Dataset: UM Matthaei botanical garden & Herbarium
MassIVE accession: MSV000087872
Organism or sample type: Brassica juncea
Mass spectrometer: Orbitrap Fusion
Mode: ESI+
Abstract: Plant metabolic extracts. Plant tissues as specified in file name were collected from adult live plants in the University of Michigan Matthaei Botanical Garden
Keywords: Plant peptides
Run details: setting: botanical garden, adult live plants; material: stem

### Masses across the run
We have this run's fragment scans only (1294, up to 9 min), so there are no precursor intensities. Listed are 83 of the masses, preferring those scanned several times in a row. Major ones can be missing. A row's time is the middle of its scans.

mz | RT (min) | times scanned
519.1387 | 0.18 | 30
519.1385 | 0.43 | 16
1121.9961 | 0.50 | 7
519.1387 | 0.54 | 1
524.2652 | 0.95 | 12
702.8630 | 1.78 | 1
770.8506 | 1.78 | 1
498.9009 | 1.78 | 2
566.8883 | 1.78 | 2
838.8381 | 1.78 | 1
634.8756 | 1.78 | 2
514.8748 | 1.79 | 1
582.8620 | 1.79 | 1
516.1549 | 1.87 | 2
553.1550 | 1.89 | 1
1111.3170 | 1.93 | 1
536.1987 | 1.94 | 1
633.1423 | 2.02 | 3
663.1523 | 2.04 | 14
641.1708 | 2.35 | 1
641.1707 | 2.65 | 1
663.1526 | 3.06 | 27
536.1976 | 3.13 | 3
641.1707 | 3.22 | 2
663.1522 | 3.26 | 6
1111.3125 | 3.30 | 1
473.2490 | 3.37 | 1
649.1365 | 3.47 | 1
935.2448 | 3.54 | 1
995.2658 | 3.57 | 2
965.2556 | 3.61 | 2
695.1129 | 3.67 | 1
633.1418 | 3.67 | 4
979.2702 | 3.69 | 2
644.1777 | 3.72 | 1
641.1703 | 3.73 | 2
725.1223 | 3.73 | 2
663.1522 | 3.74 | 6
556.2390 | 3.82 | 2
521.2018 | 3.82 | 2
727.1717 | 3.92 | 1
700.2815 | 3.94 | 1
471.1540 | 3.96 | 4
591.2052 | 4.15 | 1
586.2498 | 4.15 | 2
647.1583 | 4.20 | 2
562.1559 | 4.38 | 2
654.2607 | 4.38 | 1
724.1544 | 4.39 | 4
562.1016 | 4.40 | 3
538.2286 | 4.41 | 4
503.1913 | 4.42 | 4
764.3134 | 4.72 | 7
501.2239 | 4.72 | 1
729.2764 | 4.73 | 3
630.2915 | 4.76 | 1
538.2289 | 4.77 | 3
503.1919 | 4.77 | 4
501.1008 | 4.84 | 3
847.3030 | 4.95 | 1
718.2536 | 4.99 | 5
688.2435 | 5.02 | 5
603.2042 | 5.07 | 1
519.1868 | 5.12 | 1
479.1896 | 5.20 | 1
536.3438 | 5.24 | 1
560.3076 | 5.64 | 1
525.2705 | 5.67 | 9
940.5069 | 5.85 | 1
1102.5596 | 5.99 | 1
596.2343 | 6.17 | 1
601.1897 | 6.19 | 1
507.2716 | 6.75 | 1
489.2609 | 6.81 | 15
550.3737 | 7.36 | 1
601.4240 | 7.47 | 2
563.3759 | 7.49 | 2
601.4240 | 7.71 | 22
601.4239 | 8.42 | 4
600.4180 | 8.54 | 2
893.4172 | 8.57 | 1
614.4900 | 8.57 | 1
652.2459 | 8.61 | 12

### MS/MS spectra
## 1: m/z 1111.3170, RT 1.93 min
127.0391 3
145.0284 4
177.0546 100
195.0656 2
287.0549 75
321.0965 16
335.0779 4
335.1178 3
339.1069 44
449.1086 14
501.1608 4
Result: [M+H]+ of C49H58O29: COc1cc(C=CC(=O)OC2C(OC3C(Oc4c(-c5ccc(O)cc5)oc5cc(OC6OC(CO)C(OC7OC(CO)C(O)C(O)C7O)C(O)C6O)cc(O)c5c4=O)OC(CO)C(O)C3O)OC(CO)C(O)C2O)ccc1O, or an isomer much like it. Estimated probability 0.96.
Peak formulas, by exact mass: m/z 177.0546 C10H9O3+ | m/z 287.0549 C15H11O6+ | m/z 321.0965 C16H17O7+ | m/z 335.0779 C16H15O8+ | m/z 339.1069 C16H19O8+ | m/z 449.1086 C21H21O11+

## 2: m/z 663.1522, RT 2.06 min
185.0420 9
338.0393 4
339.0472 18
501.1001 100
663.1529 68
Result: Ion C28H32NaO17+, likely [M+Na]+ of C28H32O17; structure open. Estimated probability 0.99.
Peak formulas, by exact mass: m/z 185.0420 C6H10NaO5+ | m/z 339.0472 C16H12NaO7+ | m/z 501.1001 C22H22NaO12+ (C6H10O5 lost) | m/z 663.1529 C28H32NaO17+ (precursor)
Ranked candidates for C28H32O17 [M+Na]+: Isorhamnetin-3,7-di-O-glucoside, COc1cc(-c2oc3cc(OC4OC(CO)C(O)C(O)C4O)cc(O)c3c(=O)c2OC2OC(CO)C(O)C(O)C2O)ccc1O (18%) | COc1cc(-c2oc3cc(O)cc(O)c3c(=O)c2OC2OC(CO)C(O)C(O)C2O)ccc1OC1OC(CO)C(O)C(O)C1O (10%) | other (72%)

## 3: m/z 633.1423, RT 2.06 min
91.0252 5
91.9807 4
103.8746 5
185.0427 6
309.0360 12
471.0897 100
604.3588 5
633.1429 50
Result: Likely kaempferol 3,7-di-O-glucoside, O=c1c(OC2OC(CO)C(O)C(O)C2O)c(-c2ccc(O)cc2)oc2cc(OC3OC(CO)C(O)C(O)C3O)cc(O)c12 or a close isomer (C27H30O16, [M+Na]+). Estimated probability 0.75.
Peak formulas, by exact mass: m/z 185.0427 C6H10NaO5+ | m/z 309.0360 C15H10NaO6+ | m/z 471.0897 C21H20NaO11+ (C6H10O5 lost) | m/z 633.1429 C27H30NaO16+ (precursor)
Ranked candidates for C27H30O16 [M+Na]+: kaempferol 3,7-di-O-glucoside, O=c1c(OC2OC(CO)C(O)C(O)C2O)c(-c2ccc(O)cc2)oc2cc(OC3OC(CO)C(O)C(O)C3O)cc(O)c12 (10%) | Cyanidin-3,5-di-O-glucoside, [O-]c1cc(-c2[o+]c3cc(O)cc(OC4OC(CO)C(O)C(O)C4O)c3cc2OC2OC(CO)C(O)C(O)C2O)ccc1O (10%) | other (80%)

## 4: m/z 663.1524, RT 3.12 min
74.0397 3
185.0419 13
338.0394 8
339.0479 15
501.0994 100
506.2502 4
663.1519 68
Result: Ion C28H32NaO17+, likely [M+Na]+ of C28H32O17; structure open. Estimated probability 0.99.
Peak formulas, by exact mass: m/z 185.0419 C6H10NaO5+ | m/z 339.0479 C16H12NaO7+ | m/z 501.0994 C22H22NaO12+ (C6H10O5 lost) | m/z 663.1519 C28H32NaO17+ (precursor)
Ranked candidates for C28H32O17 [M+Na]+: Isorhamnetin-3,7-di-O-glucoside, COc1cc(-c2oc3cc(OC4OC(CO)C(O)C(O)C4O)cc(O)c3c(=O)c2OC2OC(CO)C(O)C(O)C2O)ccc1O (18%) | COc1cc(-c2oc3cc(O)cc(O)c3c(=O)c2OC2OC(CO)C(O)C(O)C2O)ccc1OC1OC(CO)C(O)C(O)C1O (10%) | other (72%)

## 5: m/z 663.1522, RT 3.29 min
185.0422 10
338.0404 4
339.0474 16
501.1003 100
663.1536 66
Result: Ion C28H32NaO17+, likely [M+Na]+ of C28H32O17; structure open. Estimated probability 0.99.
Peak formulas, by exact mass: m/z 185.0422 C6H10NaO5+ | m/z 339.0474 C16H12NaO7+ | m/z 501.1003 C22H22NaO12+ (C6H10O5 lost) | m/z 663.1536 C28H32NaO17+ (precursor)
Ranked candidates for C28H32O17 [M+Na]+: Isorhamnetin-3,7-di-O-glucoside, COc1cc(-c2oc3cc(OC4OC(CO)C(O)C(O)C4O)cc(O)c3c(=O)c2OC2OC(CO)C(O)C(O)C2O)ccc1O (18%) | COc1cc(-c2oc3cc(O)cc(O)c3c(=O)c2OC2OC(CO)C(O)C(O)C2O)ccc1OC1OC(CO)C(O)C(O)C1O (10%) | other (72%)

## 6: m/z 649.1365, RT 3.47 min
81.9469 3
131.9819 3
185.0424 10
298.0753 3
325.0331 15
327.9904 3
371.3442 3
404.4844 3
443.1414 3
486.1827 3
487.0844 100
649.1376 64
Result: Tentatively q-Gal-glu, O=c1c(OC2OC(CO)C(O)C(O)C2O)c(-c2ccc(O)c(O)c2)oc2cc(OC3OC(CO)C(O)C(O)C3O)cc(O)c12 or a related isomer (C27H30O17, [M+Na]+). Estimated probability 0.52. Likely class: Flavonoids.
Peak formulas, by exact mass: m/z 185.0424 C6H10NaO5+ | m/z 325.0331 C15H10NaO7+ | m/z 487.0844 C21H20NaO12+ (C6H10O5 lost) | m/z 649.1376 C27H30NaO17+ (precursor)

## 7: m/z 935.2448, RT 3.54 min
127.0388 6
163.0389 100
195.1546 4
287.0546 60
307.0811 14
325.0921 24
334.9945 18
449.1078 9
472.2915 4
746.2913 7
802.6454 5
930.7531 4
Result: Tentatively O=C(C=Cc1ccc(O)c(O)c1)OC1C(OC2C(Oc3c(-c4ccc(O)cc4)oc4cc(OC5OC(CO)C(O)C(O)C5O)cc(O)c4c3=O)OC(CO)C(O)C2O)OC(CO)C(O)C1O or a related isomer (C42H46O24, [M+H]+). Estimated probability 0.53. Likely class: Flavonoids.
Peak formulas, by exact mass: m/z 127.0388 C6H7O3+ | m/z 163.0389 C9H7O3+ | m/z 287.0546 C15H11O6+ | m/z 307.0811 C15H15O7+ | m/z 325.0921 C15H17O8+ | m/z 449.1078 C21H21O11+
Ranked candidates for C42H46O24 [M+H]+: O=C(C=Cc1ccc(O)c(O)c1)OC1C(OC2C(Oc3c(-c4ccc(O)cc4)oc4cc(OC5OC(CO)C(O)C(O)C5O)cc(O)c4c3=O)OC(CO)C(O)C2O)OC(CO)C(O)C1O (19%) | O=C(C=Cc1ccc(O)c(O)c1)OC1C(O)C(CO)OC(OC2C(Oc3c(-c4ccc(O)cc4)oc4cc(OC5OC(CO)C(O)C(O)C5O)cc(O)c4c3=O)OC(CO)C(O)C2O)C1O (6%) | O=C(C=Cc1ccc(O)c(O)c1)OCC1OC(OC2C(Oc3c(-c4ccc(O)cc4)oc4cc(OC5OC(CO)C(O)C(O)C5O)cc(O)c4c3=O)OC(CO)C(O)C2O)C(O)C(O)C1O (6%) | O=C(C=Cc1ccc(O)c(O)c1)OCC1OC(Oc2c(-c3ccc(O)cc3)oc3cc(OC4OC(CO)C(O)C(O)C4O)cc(O)c3c2=O)C(OC2OC(CO)C(O)C(O)C2O)C(O)C1O (6%) | other (63%)

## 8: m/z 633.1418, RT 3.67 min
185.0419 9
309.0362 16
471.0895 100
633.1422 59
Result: Likely kaempferol 3,7-di-O-glucoside, O=c1c(OC2OC(CO)C(O)C(O)C2O)c(-c2ccc(O)cc2)oc2cc(OC3OC(CO)C(O)C(O)C3O)cc(O)c12 or a close isomer (C27H30O16, [M+Na]+). Estimated probability 0.76. Likely class: Flavonoids.
Peak formulas, by exact mass: m/z 185.0419 C6H10NaO5+ | m/z 309.0362 C15H10NaO6+ | m/z 471.0895 C21H20NaO11+ (C6H10O5 lost) | m/z 633.1422 C27H30NaO16+ (precursor)
Ranked candidates for C27H30O16 [M+Na]+: kaempferol 3,7-di-O-glucoside, O=c1c(OC2OC(CO)C(O)C(O)C2O)c(-c2ccc(O)cc2)oc2cc(OC3OC(CO)C(O)C(O)C3O)cc(O)c12 (15%) | Cyanidin-3,5-di-O-glucoside, [O-]c1cc(-c2[o+]c3cc(O)cc(OC4OC(CO)C(O)C(O)C4O)c3cc2OC2OC(CO)C(O)C(O)C2O)ccc1O (10%) | other (75%)

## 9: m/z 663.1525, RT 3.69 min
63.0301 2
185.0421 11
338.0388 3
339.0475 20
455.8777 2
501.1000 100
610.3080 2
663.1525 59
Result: Ion C28H32NaO17+, likely [M+Na]+ of C28H32O17; structure open. Estimated probability 0.99.
Peak formulas, by exact mass: m/z 185.0421 C6H10NaO5+ | m/z 339.0475 C16H12NaO7+ | m/z 501.1000 C22H22NaO12+ (C6H10O5 lost) | m/z 663.1525 C28H32NaO17+ (precursor)
Ranked candidates for C28H32O17 [M+Na]+: Isorhamnetin-3,7-di-O-glucoside, COc1cc(-c2oc3cc(OC4OC(CO)C(O)C(O)C4O)cc(O)c3c(=O)c2OC2OC(CO)C(O)C(O)C2O)ccc1O (18%) | COc1cc(-c2oc3cc(O)cc(O)c3c(=O)c2OC2OC(CO)C(O)C(O)C2O)ccc1OC1OC(CO)C(O)C(O)C1O (10%) | other (72%)

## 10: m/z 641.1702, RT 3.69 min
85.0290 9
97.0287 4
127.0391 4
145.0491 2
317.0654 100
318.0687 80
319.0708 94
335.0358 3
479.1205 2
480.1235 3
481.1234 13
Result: Elutes with scan 9, and together they fit one molecule, C28H32O17, as [M+Na]+ there and [M+H]+ here. Likely Isorhamnetin-3,7-di-O-glucoside, COc1cc(-c2oc3cc(OC4OC(CO)C(O)C(O)C4O)cc(O)c3c(=O)c2OC2OC(CO)C(O)C(O)C2O)ccc1O or a close isomer (C28H32O17, [M+H]+). Estimated probability 0.78.
Peak formulas, by exact mass: m/z 85.0290 C4H5O2+ | m/z 97.0287 C5H5O2+ | m/z 127.0391 C6H7O3+ | m/z 317.0654 C16H13O7+

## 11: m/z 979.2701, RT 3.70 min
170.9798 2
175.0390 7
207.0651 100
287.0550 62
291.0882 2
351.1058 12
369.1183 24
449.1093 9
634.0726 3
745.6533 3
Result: Tentatively COc1cc(C=CC(=O)OC2C(OC3C(Oc4c(-c5ccc(O)cc5)oc5cc(OC6OC(CO)C(O)C(O)C6O)cc(O)c5c4=O)OC(CO)C(O)C3O)OC(CO)C(O)C2O)cc(OC)c1O or a related isomer (C44H50O25, [M+H]+). Estimated probability 0.53.
Peak formulas, by exact mass: m/z 175.0390 C10H7O3+ | m/z 207.0651 C11H11O4+ | m/z 287.0550 C15H11O6+ | m/z 369.1183 C17H21O9+ | m/z 449.1093 C21H21O11+
Ranked candidates for C44H50O25 [M+H]+: COc1cc(C=CC(=O)OC2C(OC3C(Oc4c(-c5ccc(O)cc5)oc5cc(OC6OC(CO)C(O)C(O)C6O)cc(O)c5c4=O)OC(CO)C(O)C3O)OC(CO)C(O)C2O)cc(OC)c1O (5%) | COc1cc(C=CC(=O)OC2C(Oc3c(-c4ccc(O)cc4)oc4cc(OC5OC(CO)C(O)C(O)C5OC5OC(CO)C(O)C(O)C5O)cc(O)c4c3=O)OC(CO)C(O)C2O)cc(OC)c1O (5%) | COc1cc(C=CC(=O)OCC2OC(OC3C(Oc4c(-c5ccc(O)cc5)oc5cc(OC6OC(CO)C(O)C(O)C6O)cc(O)c5c4=O)OC(CO)C(O)C3O)C(O)C(O)C2O)cc(OC)c1O (4%) | other (86%)

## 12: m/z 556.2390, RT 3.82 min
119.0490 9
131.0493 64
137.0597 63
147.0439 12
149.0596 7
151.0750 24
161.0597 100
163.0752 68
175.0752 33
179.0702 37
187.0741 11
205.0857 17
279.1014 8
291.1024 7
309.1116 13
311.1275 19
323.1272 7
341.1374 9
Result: Tentatively COc1cc(C(OC2OC(CO)C(O)C(O)C2O)C(CO)Oc2ccc(C=CCO)cc2OC)ccc1O or a related isomer (C26H34O12, [M+NH4]+). Estimated probability 0.53.
Peak formulas, by exact mass: m/z 119.0490 C8H7O+ | m/z 131.0493 C9H7O+ | m/z 137.0597 C8H9O2+ | m/z 147.0439 C9H7O2+ | m/z 149.0596 C9H9O2+ | m/z 151.0750 C9H11O2+ | m/z 161.0597 C10H9O2+ | m/z 163.0752 C10H11O2+ | m/z 175.0752 C11H11O2+ | m/z 179.0702 C10H11O3+ | m/z 205.0857 C12H13O3+ | m/z 279.1014 C18H15O3+ | m/z 291.1024 C19H15O3+

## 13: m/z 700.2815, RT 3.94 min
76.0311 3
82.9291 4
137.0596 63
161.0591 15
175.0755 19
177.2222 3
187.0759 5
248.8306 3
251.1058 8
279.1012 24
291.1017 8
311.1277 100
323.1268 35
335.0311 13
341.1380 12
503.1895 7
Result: Tentatively COc1cc(C2Oc3c(OC)cc(C=CCOC4OC(CO)C(O)C(O)C4O)cc3C2CO)ccc1OC1OC(CO)C(O)C(O)C1O or a related isomer (C32H42O16, [M+NH4]+). Estimated probability 0.53.
Peak formulas, by exact mass: m/z 137.0596 C8H9O2+ | m/z 161.0591 C10H9O2+ | m/z 175.0755 C11H11O2+ | m/z 187.0759 C12H11O2+ | m/z 251.1058 C17H15O2+ | m/z 279.1012 C18H15O3+ | m/z 291.1017 C19H15O3+ | m/z 311.1277 C19H19O4+ | m/z 323.1268 C20H19O4+ | m/z 341.1380 C20H21O5+ | m/z 503.1895 C26H31O10+ (C6H15NO6 lost)

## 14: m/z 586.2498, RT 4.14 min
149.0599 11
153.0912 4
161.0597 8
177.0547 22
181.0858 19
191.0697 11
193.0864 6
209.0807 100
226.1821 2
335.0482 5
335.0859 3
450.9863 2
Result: Tentatively Citrusin B, COc1cc(C(O)C(CO)Oc2c(OC)cc(C=CCO)cc2OC)ccc1OC1OC(CO)C(O)C(O)C1O or a related isomer (C27H36O13, [M+NH4]+). Estimated probability 0.52.
Peak formulas, by exact mass: m/z 149.0599 C9H9O2+ | m/z 153.0912 C9H13O2+ | m/z 161.0597 C10H9O2+ | m/z 177.0547 C10H9O3+ | m/z 181.0858 C10H13O3+ | m/z 191.0697 C11H11O3+ | m/z 193.0864 C11H13O3+ | m/z 209.0807 C11H13O4+
Ranked candidates for C27H36O13 [M+NH4]+: Citrusin B, COc1cc(C(O)C(CO)Oc2c(OC)cc(C=CCO)cc2OC)ccc1OC1OC(CO)C(O)C(O)C1O (30%) | Guaiacylglycerol beta-sinapyl ether 7-O-glucoside, COc1cc(C(OC2OC(CO)C(O)C(O)C2O)C(CO)Oc2c(OC)cc(C=CCO)cc2OC)ccc1O (11%) | COc1cc(C(O)C(CO)Oc2c(OC)cc(C=CCOC3OC(CO)C(O)C(O)C3O)cc2OC)ccc1O (3%) | other (56%)

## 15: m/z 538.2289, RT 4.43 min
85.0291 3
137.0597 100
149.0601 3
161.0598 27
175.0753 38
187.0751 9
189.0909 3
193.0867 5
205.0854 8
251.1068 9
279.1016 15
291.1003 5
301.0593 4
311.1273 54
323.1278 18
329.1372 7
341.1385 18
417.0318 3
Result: Level 3: C26H32O11 | [M+NH4]+ | Dehydrodiconiferyl alcohol 4-O-beta-D-glucopyranoside or isomer | COc1cc(C2Oc3c(OC)cc(C=CCO)cc3C2CO)ccc1OC1OC(CO)C(O)C(O)C1O.
Peak formulas, by exact mass: m/z 85.0291 C4H5O2+ | m/z 137.0597 C8H9O2+ | m/z 149.0601 C9H9O2+ | m/z 161.0598 C10H9O2+ | m/z 175.0753 C11H11O2+ | m/z 187.0751 C12H11O2+ | m/z 193.0867 C11H13O3+ | m/z 205.0854 C12H13O3+ | m/z 251.1068 C17H15O2+ | m/z 279.1016 C18H15O3+ | m/z 311.1273 C19H19O4+ | m/z 329.1372 C19H21O5+ | m/z 341.1385 C20H21O5+ (C6H15NO6 lost)

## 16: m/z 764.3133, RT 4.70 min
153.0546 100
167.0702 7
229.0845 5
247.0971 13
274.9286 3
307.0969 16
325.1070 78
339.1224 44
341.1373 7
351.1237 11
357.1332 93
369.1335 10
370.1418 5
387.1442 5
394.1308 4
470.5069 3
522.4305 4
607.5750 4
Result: Ion C37H50NO16+, likely [M+NH4]+ of C37H46O16; structure open. Estimated probability 0.98.
Peak formulas, by exact mass: m/z 153.0546 C8H9O3+ | m/z 167.0702 C9H11O3+ | m/z 247.0971 C14H15O4+ | m/z 307.0969 C19H15O4+ | m/z 325.1070 C19H17O5+ | m/z 339.1224 C20H19O5+ | m/z 341.1373 C20H21O5+ | m/z 351.1237 C21H19O5+ | m/z 357.1332 C20H21O6+ | m/z 369.1335 C21H21O6+ | m/z 387.1442 C21H23O7+ | m/z 394.1308 C22H20NO6+
Ranked candidates for C37H46O16 [M+NH4]+: COc1cc(C(O)C(CO)Oc2c(OC)cc(C3Oc4c(OC)cc(C=CCO)cc4C3COC3OC(CO)C(O)C(O)C3O)cc2OC)ccc1O (13%) | COc1cc(C(O)C(CO)Oc2c(OC)cc(C3Oc4c(OC)cc(C=CCO)cc4C3CO)cc2OC)ccc1OC1OC(CO)C(O)C(O)C1O (in silico) (3%) | other (84%)

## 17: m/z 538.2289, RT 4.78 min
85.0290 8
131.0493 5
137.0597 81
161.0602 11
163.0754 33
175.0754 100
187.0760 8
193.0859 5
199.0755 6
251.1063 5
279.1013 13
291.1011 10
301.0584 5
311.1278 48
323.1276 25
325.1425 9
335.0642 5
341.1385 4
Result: Tentatively COc1cc(C2Oc3c(OC)cc(C=CCO)cc3C2COC2OC(CO)C(O)C(O)C2O)ccc1O or a related isomer (C26H32O11, [M+NH4]+). Estimated probability 0.52. Likely class: 2-arylbenzofuran flavonoids.
Peak formulas, by exact mass: m/z 85.0290 C4H5O2+ | m/z 131.0493 C9H7O+ | m/z 137.0597 C8H9O2+ | m/z 161.0602 C10H9O2+ | m/z 163.0754 C10H11O2+ | m/z 175.0754 C11H11O2+ | m/z 187.0760 C12H11O2+ | m/z 193.0859 C11H13O3+ | m/z 199.0755 C13H11O2+ | m/z 251.1063 C17H15O2+ | m/z 279.1013 C18H15O3+ | m/z 291.1011 C19H15O3+ | m/z 311.1278 C19H19O4+ | m/z 325.1425 C20H21O4+ | m/z 341.1385 C20H21O5+ (C6H15NO6 lost)

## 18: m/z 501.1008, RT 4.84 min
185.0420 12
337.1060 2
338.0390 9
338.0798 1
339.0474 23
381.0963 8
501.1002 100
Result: Ion C22H22NaO12+, likely [M+Na]+ of C22H22O12; structure open. Estimated probability 0.99. Likely class: Flavonoids.
Peak formulas, by exact mass: m/z 185.0420 C6H10NaO5+ | m/z 338.0390 C16H11NaO7+• | m/z 339.0474 C16H12NaO7+ (C6H10O5 lost) | m/z 501.1002 C22H22NaO12+ (precursor)
Ranked candidates for C22H22O12 [M+Na]+: Rhamnetin 3-galactoside, COc1cc(O)c2c(=O)c(OC3OC(CO)C(O)C(O)C3O)c(-c3ccc(O)c(O)c3)oc2c1 (20%) | Isorhamnetin-3-O-glucoside, COc1cc(-c2oc3cc(O)cc(O)c3c(=O)c2OC2OC(CO)C(O)C(O)C2O)ccc1O (17%) | other (63%)

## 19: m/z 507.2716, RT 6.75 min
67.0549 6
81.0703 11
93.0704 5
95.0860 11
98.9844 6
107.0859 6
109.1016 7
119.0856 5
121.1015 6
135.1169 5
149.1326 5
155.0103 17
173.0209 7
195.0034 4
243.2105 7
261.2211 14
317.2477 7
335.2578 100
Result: Likely the lipid LPG 18:3 (C24H43O9P, [M+H]+). Estimated probability 0.89.
Peak formulas, by exact mass: m/z 67.0549 C5H7+ | m/z 81.0703 C6H9+ | m/z 93.0704 C7H9+ | m/z 95.0860 C7H11+ | m/z 98.9844 H4O4P+ | m/z 107.0859 C8H11+ | m/z 109.1016 C8H13+ | m/z 119.0856 C9H11+ | m/z 121.1015 C9H13+ | m/z 135.1169 C10H15+ | m/z 149.1326 C11H17+ | m/z 155.0103 C3H8O5P+ | m/z 173.0209 C3H10O6P+ | m/z 243.2105 C18H27+ | m/z 261.2211 C18H29O+ | m/z 317.2477 C21H33O2+ | m/z 335.2578 C21H35O3+ (C3H9O6P lost)

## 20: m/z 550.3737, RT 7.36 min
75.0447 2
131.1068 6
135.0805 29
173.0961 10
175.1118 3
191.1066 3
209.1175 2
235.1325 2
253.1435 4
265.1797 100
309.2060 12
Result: [M+NH4]+ of C31H48O7; best candidate, uncertain: CCCCOCCOCC(O)COc1ccc(C(C)(C)c2ccc(OCC(O)COCCCC)cc2)cc1. Estimated probability 0.65. Likely class: Benzene and substituted derivatives.
Peak formulas, by exact mass: m/z 131.1068 C7H15O2+ | m/z 135.0805 C9H11O+ | m/z 173.0961 C12H13O+ | m/z 253.1435 C14H21O4+ | m/z 265.1797 C16H25O3+ | m/z 309.2060 C18H29O4+
Ranked candidates for C31H48O7 [M+NH4]+: CCCCOCCOCC(O)COc1ccc(C(C)(C)c2ccc(OCC(O)COCCCC)cc2)cc1 (65%) | CC(C)COCCOCC(O)COc1ccc(C(C)(C)c2ccc(OCC(O)COCC(C)C)cc2)cc1 (in silico) (3%) | other (32%)

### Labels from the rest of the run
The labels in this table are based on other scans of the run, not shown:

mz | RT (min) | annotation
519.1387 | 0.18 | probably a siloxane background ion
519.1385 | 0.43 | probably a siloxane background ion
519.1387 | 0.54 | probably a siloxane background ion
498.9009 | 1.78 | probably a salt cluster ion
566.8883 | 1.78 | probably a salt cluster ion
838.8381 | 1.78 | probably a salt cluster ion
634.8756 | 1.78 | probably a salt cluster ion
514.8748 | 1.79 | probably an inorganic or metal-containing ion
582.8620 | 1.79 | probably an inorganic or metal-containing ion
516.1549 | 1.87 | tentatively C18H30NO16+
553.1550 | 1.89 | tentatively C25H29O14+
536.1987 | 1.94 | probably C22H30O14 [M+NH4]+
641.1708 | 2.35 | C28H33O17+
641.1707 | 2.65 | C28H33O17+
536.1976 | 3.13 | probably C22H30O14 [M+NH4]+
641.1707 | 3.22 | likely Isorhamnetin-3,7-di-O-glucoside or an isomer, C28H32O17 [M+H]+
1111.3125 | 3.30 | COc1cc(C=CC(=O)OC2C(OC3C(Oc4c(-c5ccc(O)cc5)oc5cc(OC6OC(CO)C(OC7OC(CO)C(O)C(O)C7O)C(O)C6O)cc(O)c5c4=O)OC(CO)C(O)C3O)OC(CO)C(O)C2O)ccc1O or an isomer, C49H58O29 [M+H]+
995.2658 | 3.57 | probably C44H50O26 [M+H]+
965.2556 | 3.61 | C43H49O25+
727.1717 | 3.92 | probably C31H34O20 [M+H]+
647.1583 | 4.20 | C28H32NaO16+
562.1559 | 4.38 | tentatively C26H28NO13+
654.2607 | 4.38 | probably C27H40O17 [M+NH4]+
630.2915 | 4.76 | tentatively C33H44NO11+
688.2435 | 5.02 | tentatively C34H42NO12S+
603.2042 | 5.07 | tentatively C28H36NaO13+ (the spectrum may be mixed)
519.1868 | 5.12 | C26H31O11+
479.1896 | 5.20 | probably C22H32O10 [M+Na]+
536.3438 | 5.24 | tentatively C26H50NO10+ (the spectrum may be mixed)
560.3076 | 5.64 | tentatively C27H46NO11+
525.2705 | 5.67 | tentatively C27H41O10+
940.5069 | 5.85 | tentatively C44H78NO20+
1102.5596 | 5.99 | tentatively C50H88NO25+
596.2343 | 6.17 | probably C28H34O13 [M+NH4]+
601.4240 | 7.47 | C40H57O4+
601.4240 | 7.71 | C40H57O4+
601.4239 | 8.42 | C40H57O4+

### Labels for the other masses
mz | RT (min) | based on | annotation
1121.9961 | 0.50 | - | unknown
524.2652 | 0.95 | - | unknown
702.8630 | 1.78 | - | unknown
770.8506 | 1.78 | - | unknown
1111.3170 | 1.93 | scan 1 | COc1cc(C=CC(=O)OC2C(OC3C(Oc4c(-c5ccc(O)cc5)oc5cc(OC6OC(CO)C(OC7OC(CO)C(O)C(O)C7O)C(O)C6O)cc(O)c5c4=O)OC(CO)C(O)C3O)OC(CO)C(O)C2O)ccc1O or an isomer, C49H58O29 [M+H]+
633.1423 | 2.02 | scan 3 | likely kaempferol 3,7-di-O-glucoside or an isomer, C27H30O16 [M+Na]+
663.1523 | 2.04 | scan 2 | probably C28H32O17 [M+Na]+
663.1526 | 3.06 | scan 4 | probably C28H32O17 [M+Na]+
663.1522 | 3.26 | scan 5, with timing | probably [M+Na]+ of the molecule that gives 641.1707 (likely Isorhamnetin-3,7-di-O-glucoside or an isomer)
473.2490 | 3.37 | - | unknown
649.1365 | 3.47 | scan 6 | tentatively q-Gal-glu or an isomer, C27H30O17 [M+Na]+
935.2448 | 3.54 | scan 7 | tentatively O=C(C=Cc1ccc(O)c(O)c1)OC1C(OC2C(Oc3c(-c4ccc(O)cc4)oc4cc(OC5OC(CO)C(O)C(O)C5O)cc(O)c4c3=O)OC(CO)C(O)C2O)OC(CO)C(O)C1O or an isomer, C42H46O24 [M+H]+
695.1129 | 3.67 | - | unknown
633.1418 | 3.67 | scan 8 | likely kaempferol 3,7-di-O-glucoside or an isomer, C27H30O16 [M+Na]+
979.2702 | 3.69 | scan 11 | tentatively COc1cc(C=CC(=O)OC2C(OC3C(Oc4c(-c5ccc(O)cc5)oc5cc(OC6OC(CO)C(O)C(O)C6O)cc(O)c5c4=O)OC(CO)C(O)C3O)OC(CO)C(O)C2O)cc(OC)c1O or an isomer, C44H50O25 [M+H]+
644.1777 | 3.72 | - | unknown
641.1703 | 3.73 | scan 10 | likely Isorhamnetin-3,7-di-O-glucoside or an isomer, C28H32O17 [M+H]+
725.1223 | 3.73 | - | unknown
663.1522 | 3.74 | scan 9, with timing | probably [M+Na]+ of the molecule that gives 641.1703 (likely Isorhamnetin-3,7-di-O-glucoside or an isomer)
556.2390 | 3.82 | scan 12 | tentatively COc1cc(C(OC2OC(CO)C(O)C(O)C2O)C(CO)Oc2ccc(C=CCO)cc2OC)ccc1O or an isomer, C26H34O12 [M+NH4]+
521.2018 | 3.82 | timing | probably [M+H-H2O]+ of the molecule that gives 556.2390 (C26H34O12)
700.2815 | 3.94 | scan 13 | tentatively COc1cc(C2Oc3c(OC)cc(C=CCOC4OC(CO)C(O)C(O)C4O)cc3C2CO)ccc1OC1OC(CO)C(O)C(O)C1O or an isomer, C32H42O16 [M+NH4]+
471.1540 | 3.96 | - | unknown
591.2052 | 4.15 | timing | probably [M+Na]+ of the molecule that gives 586.2498 (tentatively Citrusin B or an isomer)
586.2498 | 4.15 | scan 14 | tentatively Citrusin B or an isomer, C27H36O13 [M+NH4]+
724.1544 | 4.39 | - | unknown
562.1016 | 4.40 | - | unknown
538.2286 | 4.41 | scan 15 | tentatively Dehydrodiconiferyl alcohol 4-O-beta-D-glucopyranoside or an isomer, C26H32O11 [M+NH4]+
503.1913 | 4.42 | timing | probably [M+H-H2O]+ of the molecule that gives 538.2286 (C26H32O11)
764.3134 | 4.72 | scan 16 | probably C37H46O16 [M+NH4]+
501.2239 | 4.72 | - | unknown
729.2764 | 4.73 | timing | probably [M+H-H2O]+ of the molecule that gives 764.3134 (C37H46O16)
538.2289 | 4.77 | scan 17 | tentatively COc1cc(C2Oc3c(OC)cc(C=CCO)cc3C2COC2OC(CO)C(O)C(O)C2O)ccc1O or an isomer, C26H32O11 [M+NH4]+
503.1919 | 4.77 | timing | probably [M+H-H2O]+ of the molecule that gives 538.2289 (C26H32O11)
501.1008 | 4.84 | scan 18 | probably C22H22O12 [M+Na]+
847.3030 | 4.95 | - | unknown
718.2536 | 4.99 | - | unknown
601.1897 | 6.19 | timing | probably [M+Na]+ of the molecule that gives 596.2343 (C28H34O13)
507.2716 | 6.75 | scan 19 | likely LPG 18:3, C24H43O9P [M+H]+
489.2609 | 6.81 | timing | probably [M+H-H2O]+ of the molecule that gives 507.2716 (likely LPG 18:3)
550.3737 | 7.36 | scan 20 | tentatively CCCCOCCOCC(O)COc1ccc(C(C)(C)c2ccc(OCC(O)COCCCC)cc2)cc1, C31H48O7 [M+NH4]+, usually a lab contaminant
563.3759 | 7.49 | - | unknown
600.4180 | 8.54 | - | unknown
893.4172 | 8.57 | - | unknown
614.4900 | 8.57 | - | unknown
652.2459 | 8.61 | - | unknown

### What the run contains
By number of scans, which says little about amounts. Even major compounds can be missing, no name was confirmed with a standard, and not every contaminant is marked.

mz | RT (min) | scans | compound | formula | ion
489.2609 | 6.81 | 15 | likely LPG 18:3 | C24H43O9P | probably [M+H-H2O]+
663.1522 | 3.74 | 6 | likely Isorhamnetin-3,7-di-O-glucoside or an isomer | C28H32O17 | probably [M+Na]+
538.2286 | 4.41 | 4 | tentatively Dehydrodiconiferyl alcohol 4-O-beta-D-glucopyranoside or an isomer | C26H32O11 | [M+NH4]+
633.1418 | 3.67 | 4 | likely kaempferol 3,7-di-O-glucoside or an isomer | C27H30O16 | [M+Na]+
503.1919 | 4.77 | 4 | tentatively COc1cc(C2Oc3c(OC)cc(C=CCO)cc3C2COC2OC(CO)C(O)C(O)C2O)ccc1O or an isomer | C26H32O11 | probably [M+H-H2O]+
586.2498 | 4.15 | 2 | tentatively Citrusin B or an isomer | C27H36O13 | [M+NH4]+
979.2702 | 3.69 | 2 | tentatively COc1cc(C=CC(=O)OC2C(OC3C(Oc4c(-c5ccc(O)cc5)oc5cc(OC6OC(CO)C(O)C(O)C6O)cc(O)c5c4=O)OC(CO)C(O)C3O)OC(CO)C(O)C2O)cc(OC)c1O or an isomer | C44H50O25 | [M+H]+
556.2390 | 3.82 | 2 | tentatively COc1cc(C(OC2OC(CO)C(O)C(O)C2O)C(CO)Oc2ccc(C=CCO)cc2OC)ccc1O or an isomer | C26H34O12 | [M+NH4]+
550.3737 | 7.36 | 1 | tentatively CCCCOCCOCC(O)COc1ccc(C(C)(C)c2ccc(OCC(O)COCCCC)cc2)cc1, usually a lab contaminant | C31H48O7 | [M+NH4]+
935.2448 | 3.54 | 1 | tentatively O=C(C=Cc1ccc(O)c(O)c1)OC1C(OC2C(Oc3c(-c4ccc(O)cc4)oc4cc(OC5OC(CO)C(O)C(O)C5O)cc(O)c4c3=O)OC(CO)C(O)C2O)OC(CO)C(O)C1O or an isomer | C42H46O24 | [M+H]+
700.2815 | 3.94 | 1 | tentatively COc1cc(C2Oc3c(OC)cc(C=CCOC4OC(CO)C(O)C(O)C4O)cc3C2CO)ccc1OC1OC(CO)C(O)C(O)C1O or an isomer | C32H42O16 | [M+NH4]+
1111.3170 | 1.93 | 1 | COc1cc(C=CC(=O)OC2C(OC3C(Oc4c(-c5ccc(O)cc5)oc5cc(OC6OC(CO)C(OC7OC(CO)C(O)C(O)C7O)C(O)C6O)cc(O)c5c4=O)OC(CO)C(O)C3O)OC(CO)C(O)C2O)ccc1O or an isomer | C49H58O29 | [M+H]+
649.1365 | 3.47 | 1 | tentatively q-Gal-glu or an isomer | C27H30O17 | [M+Na]+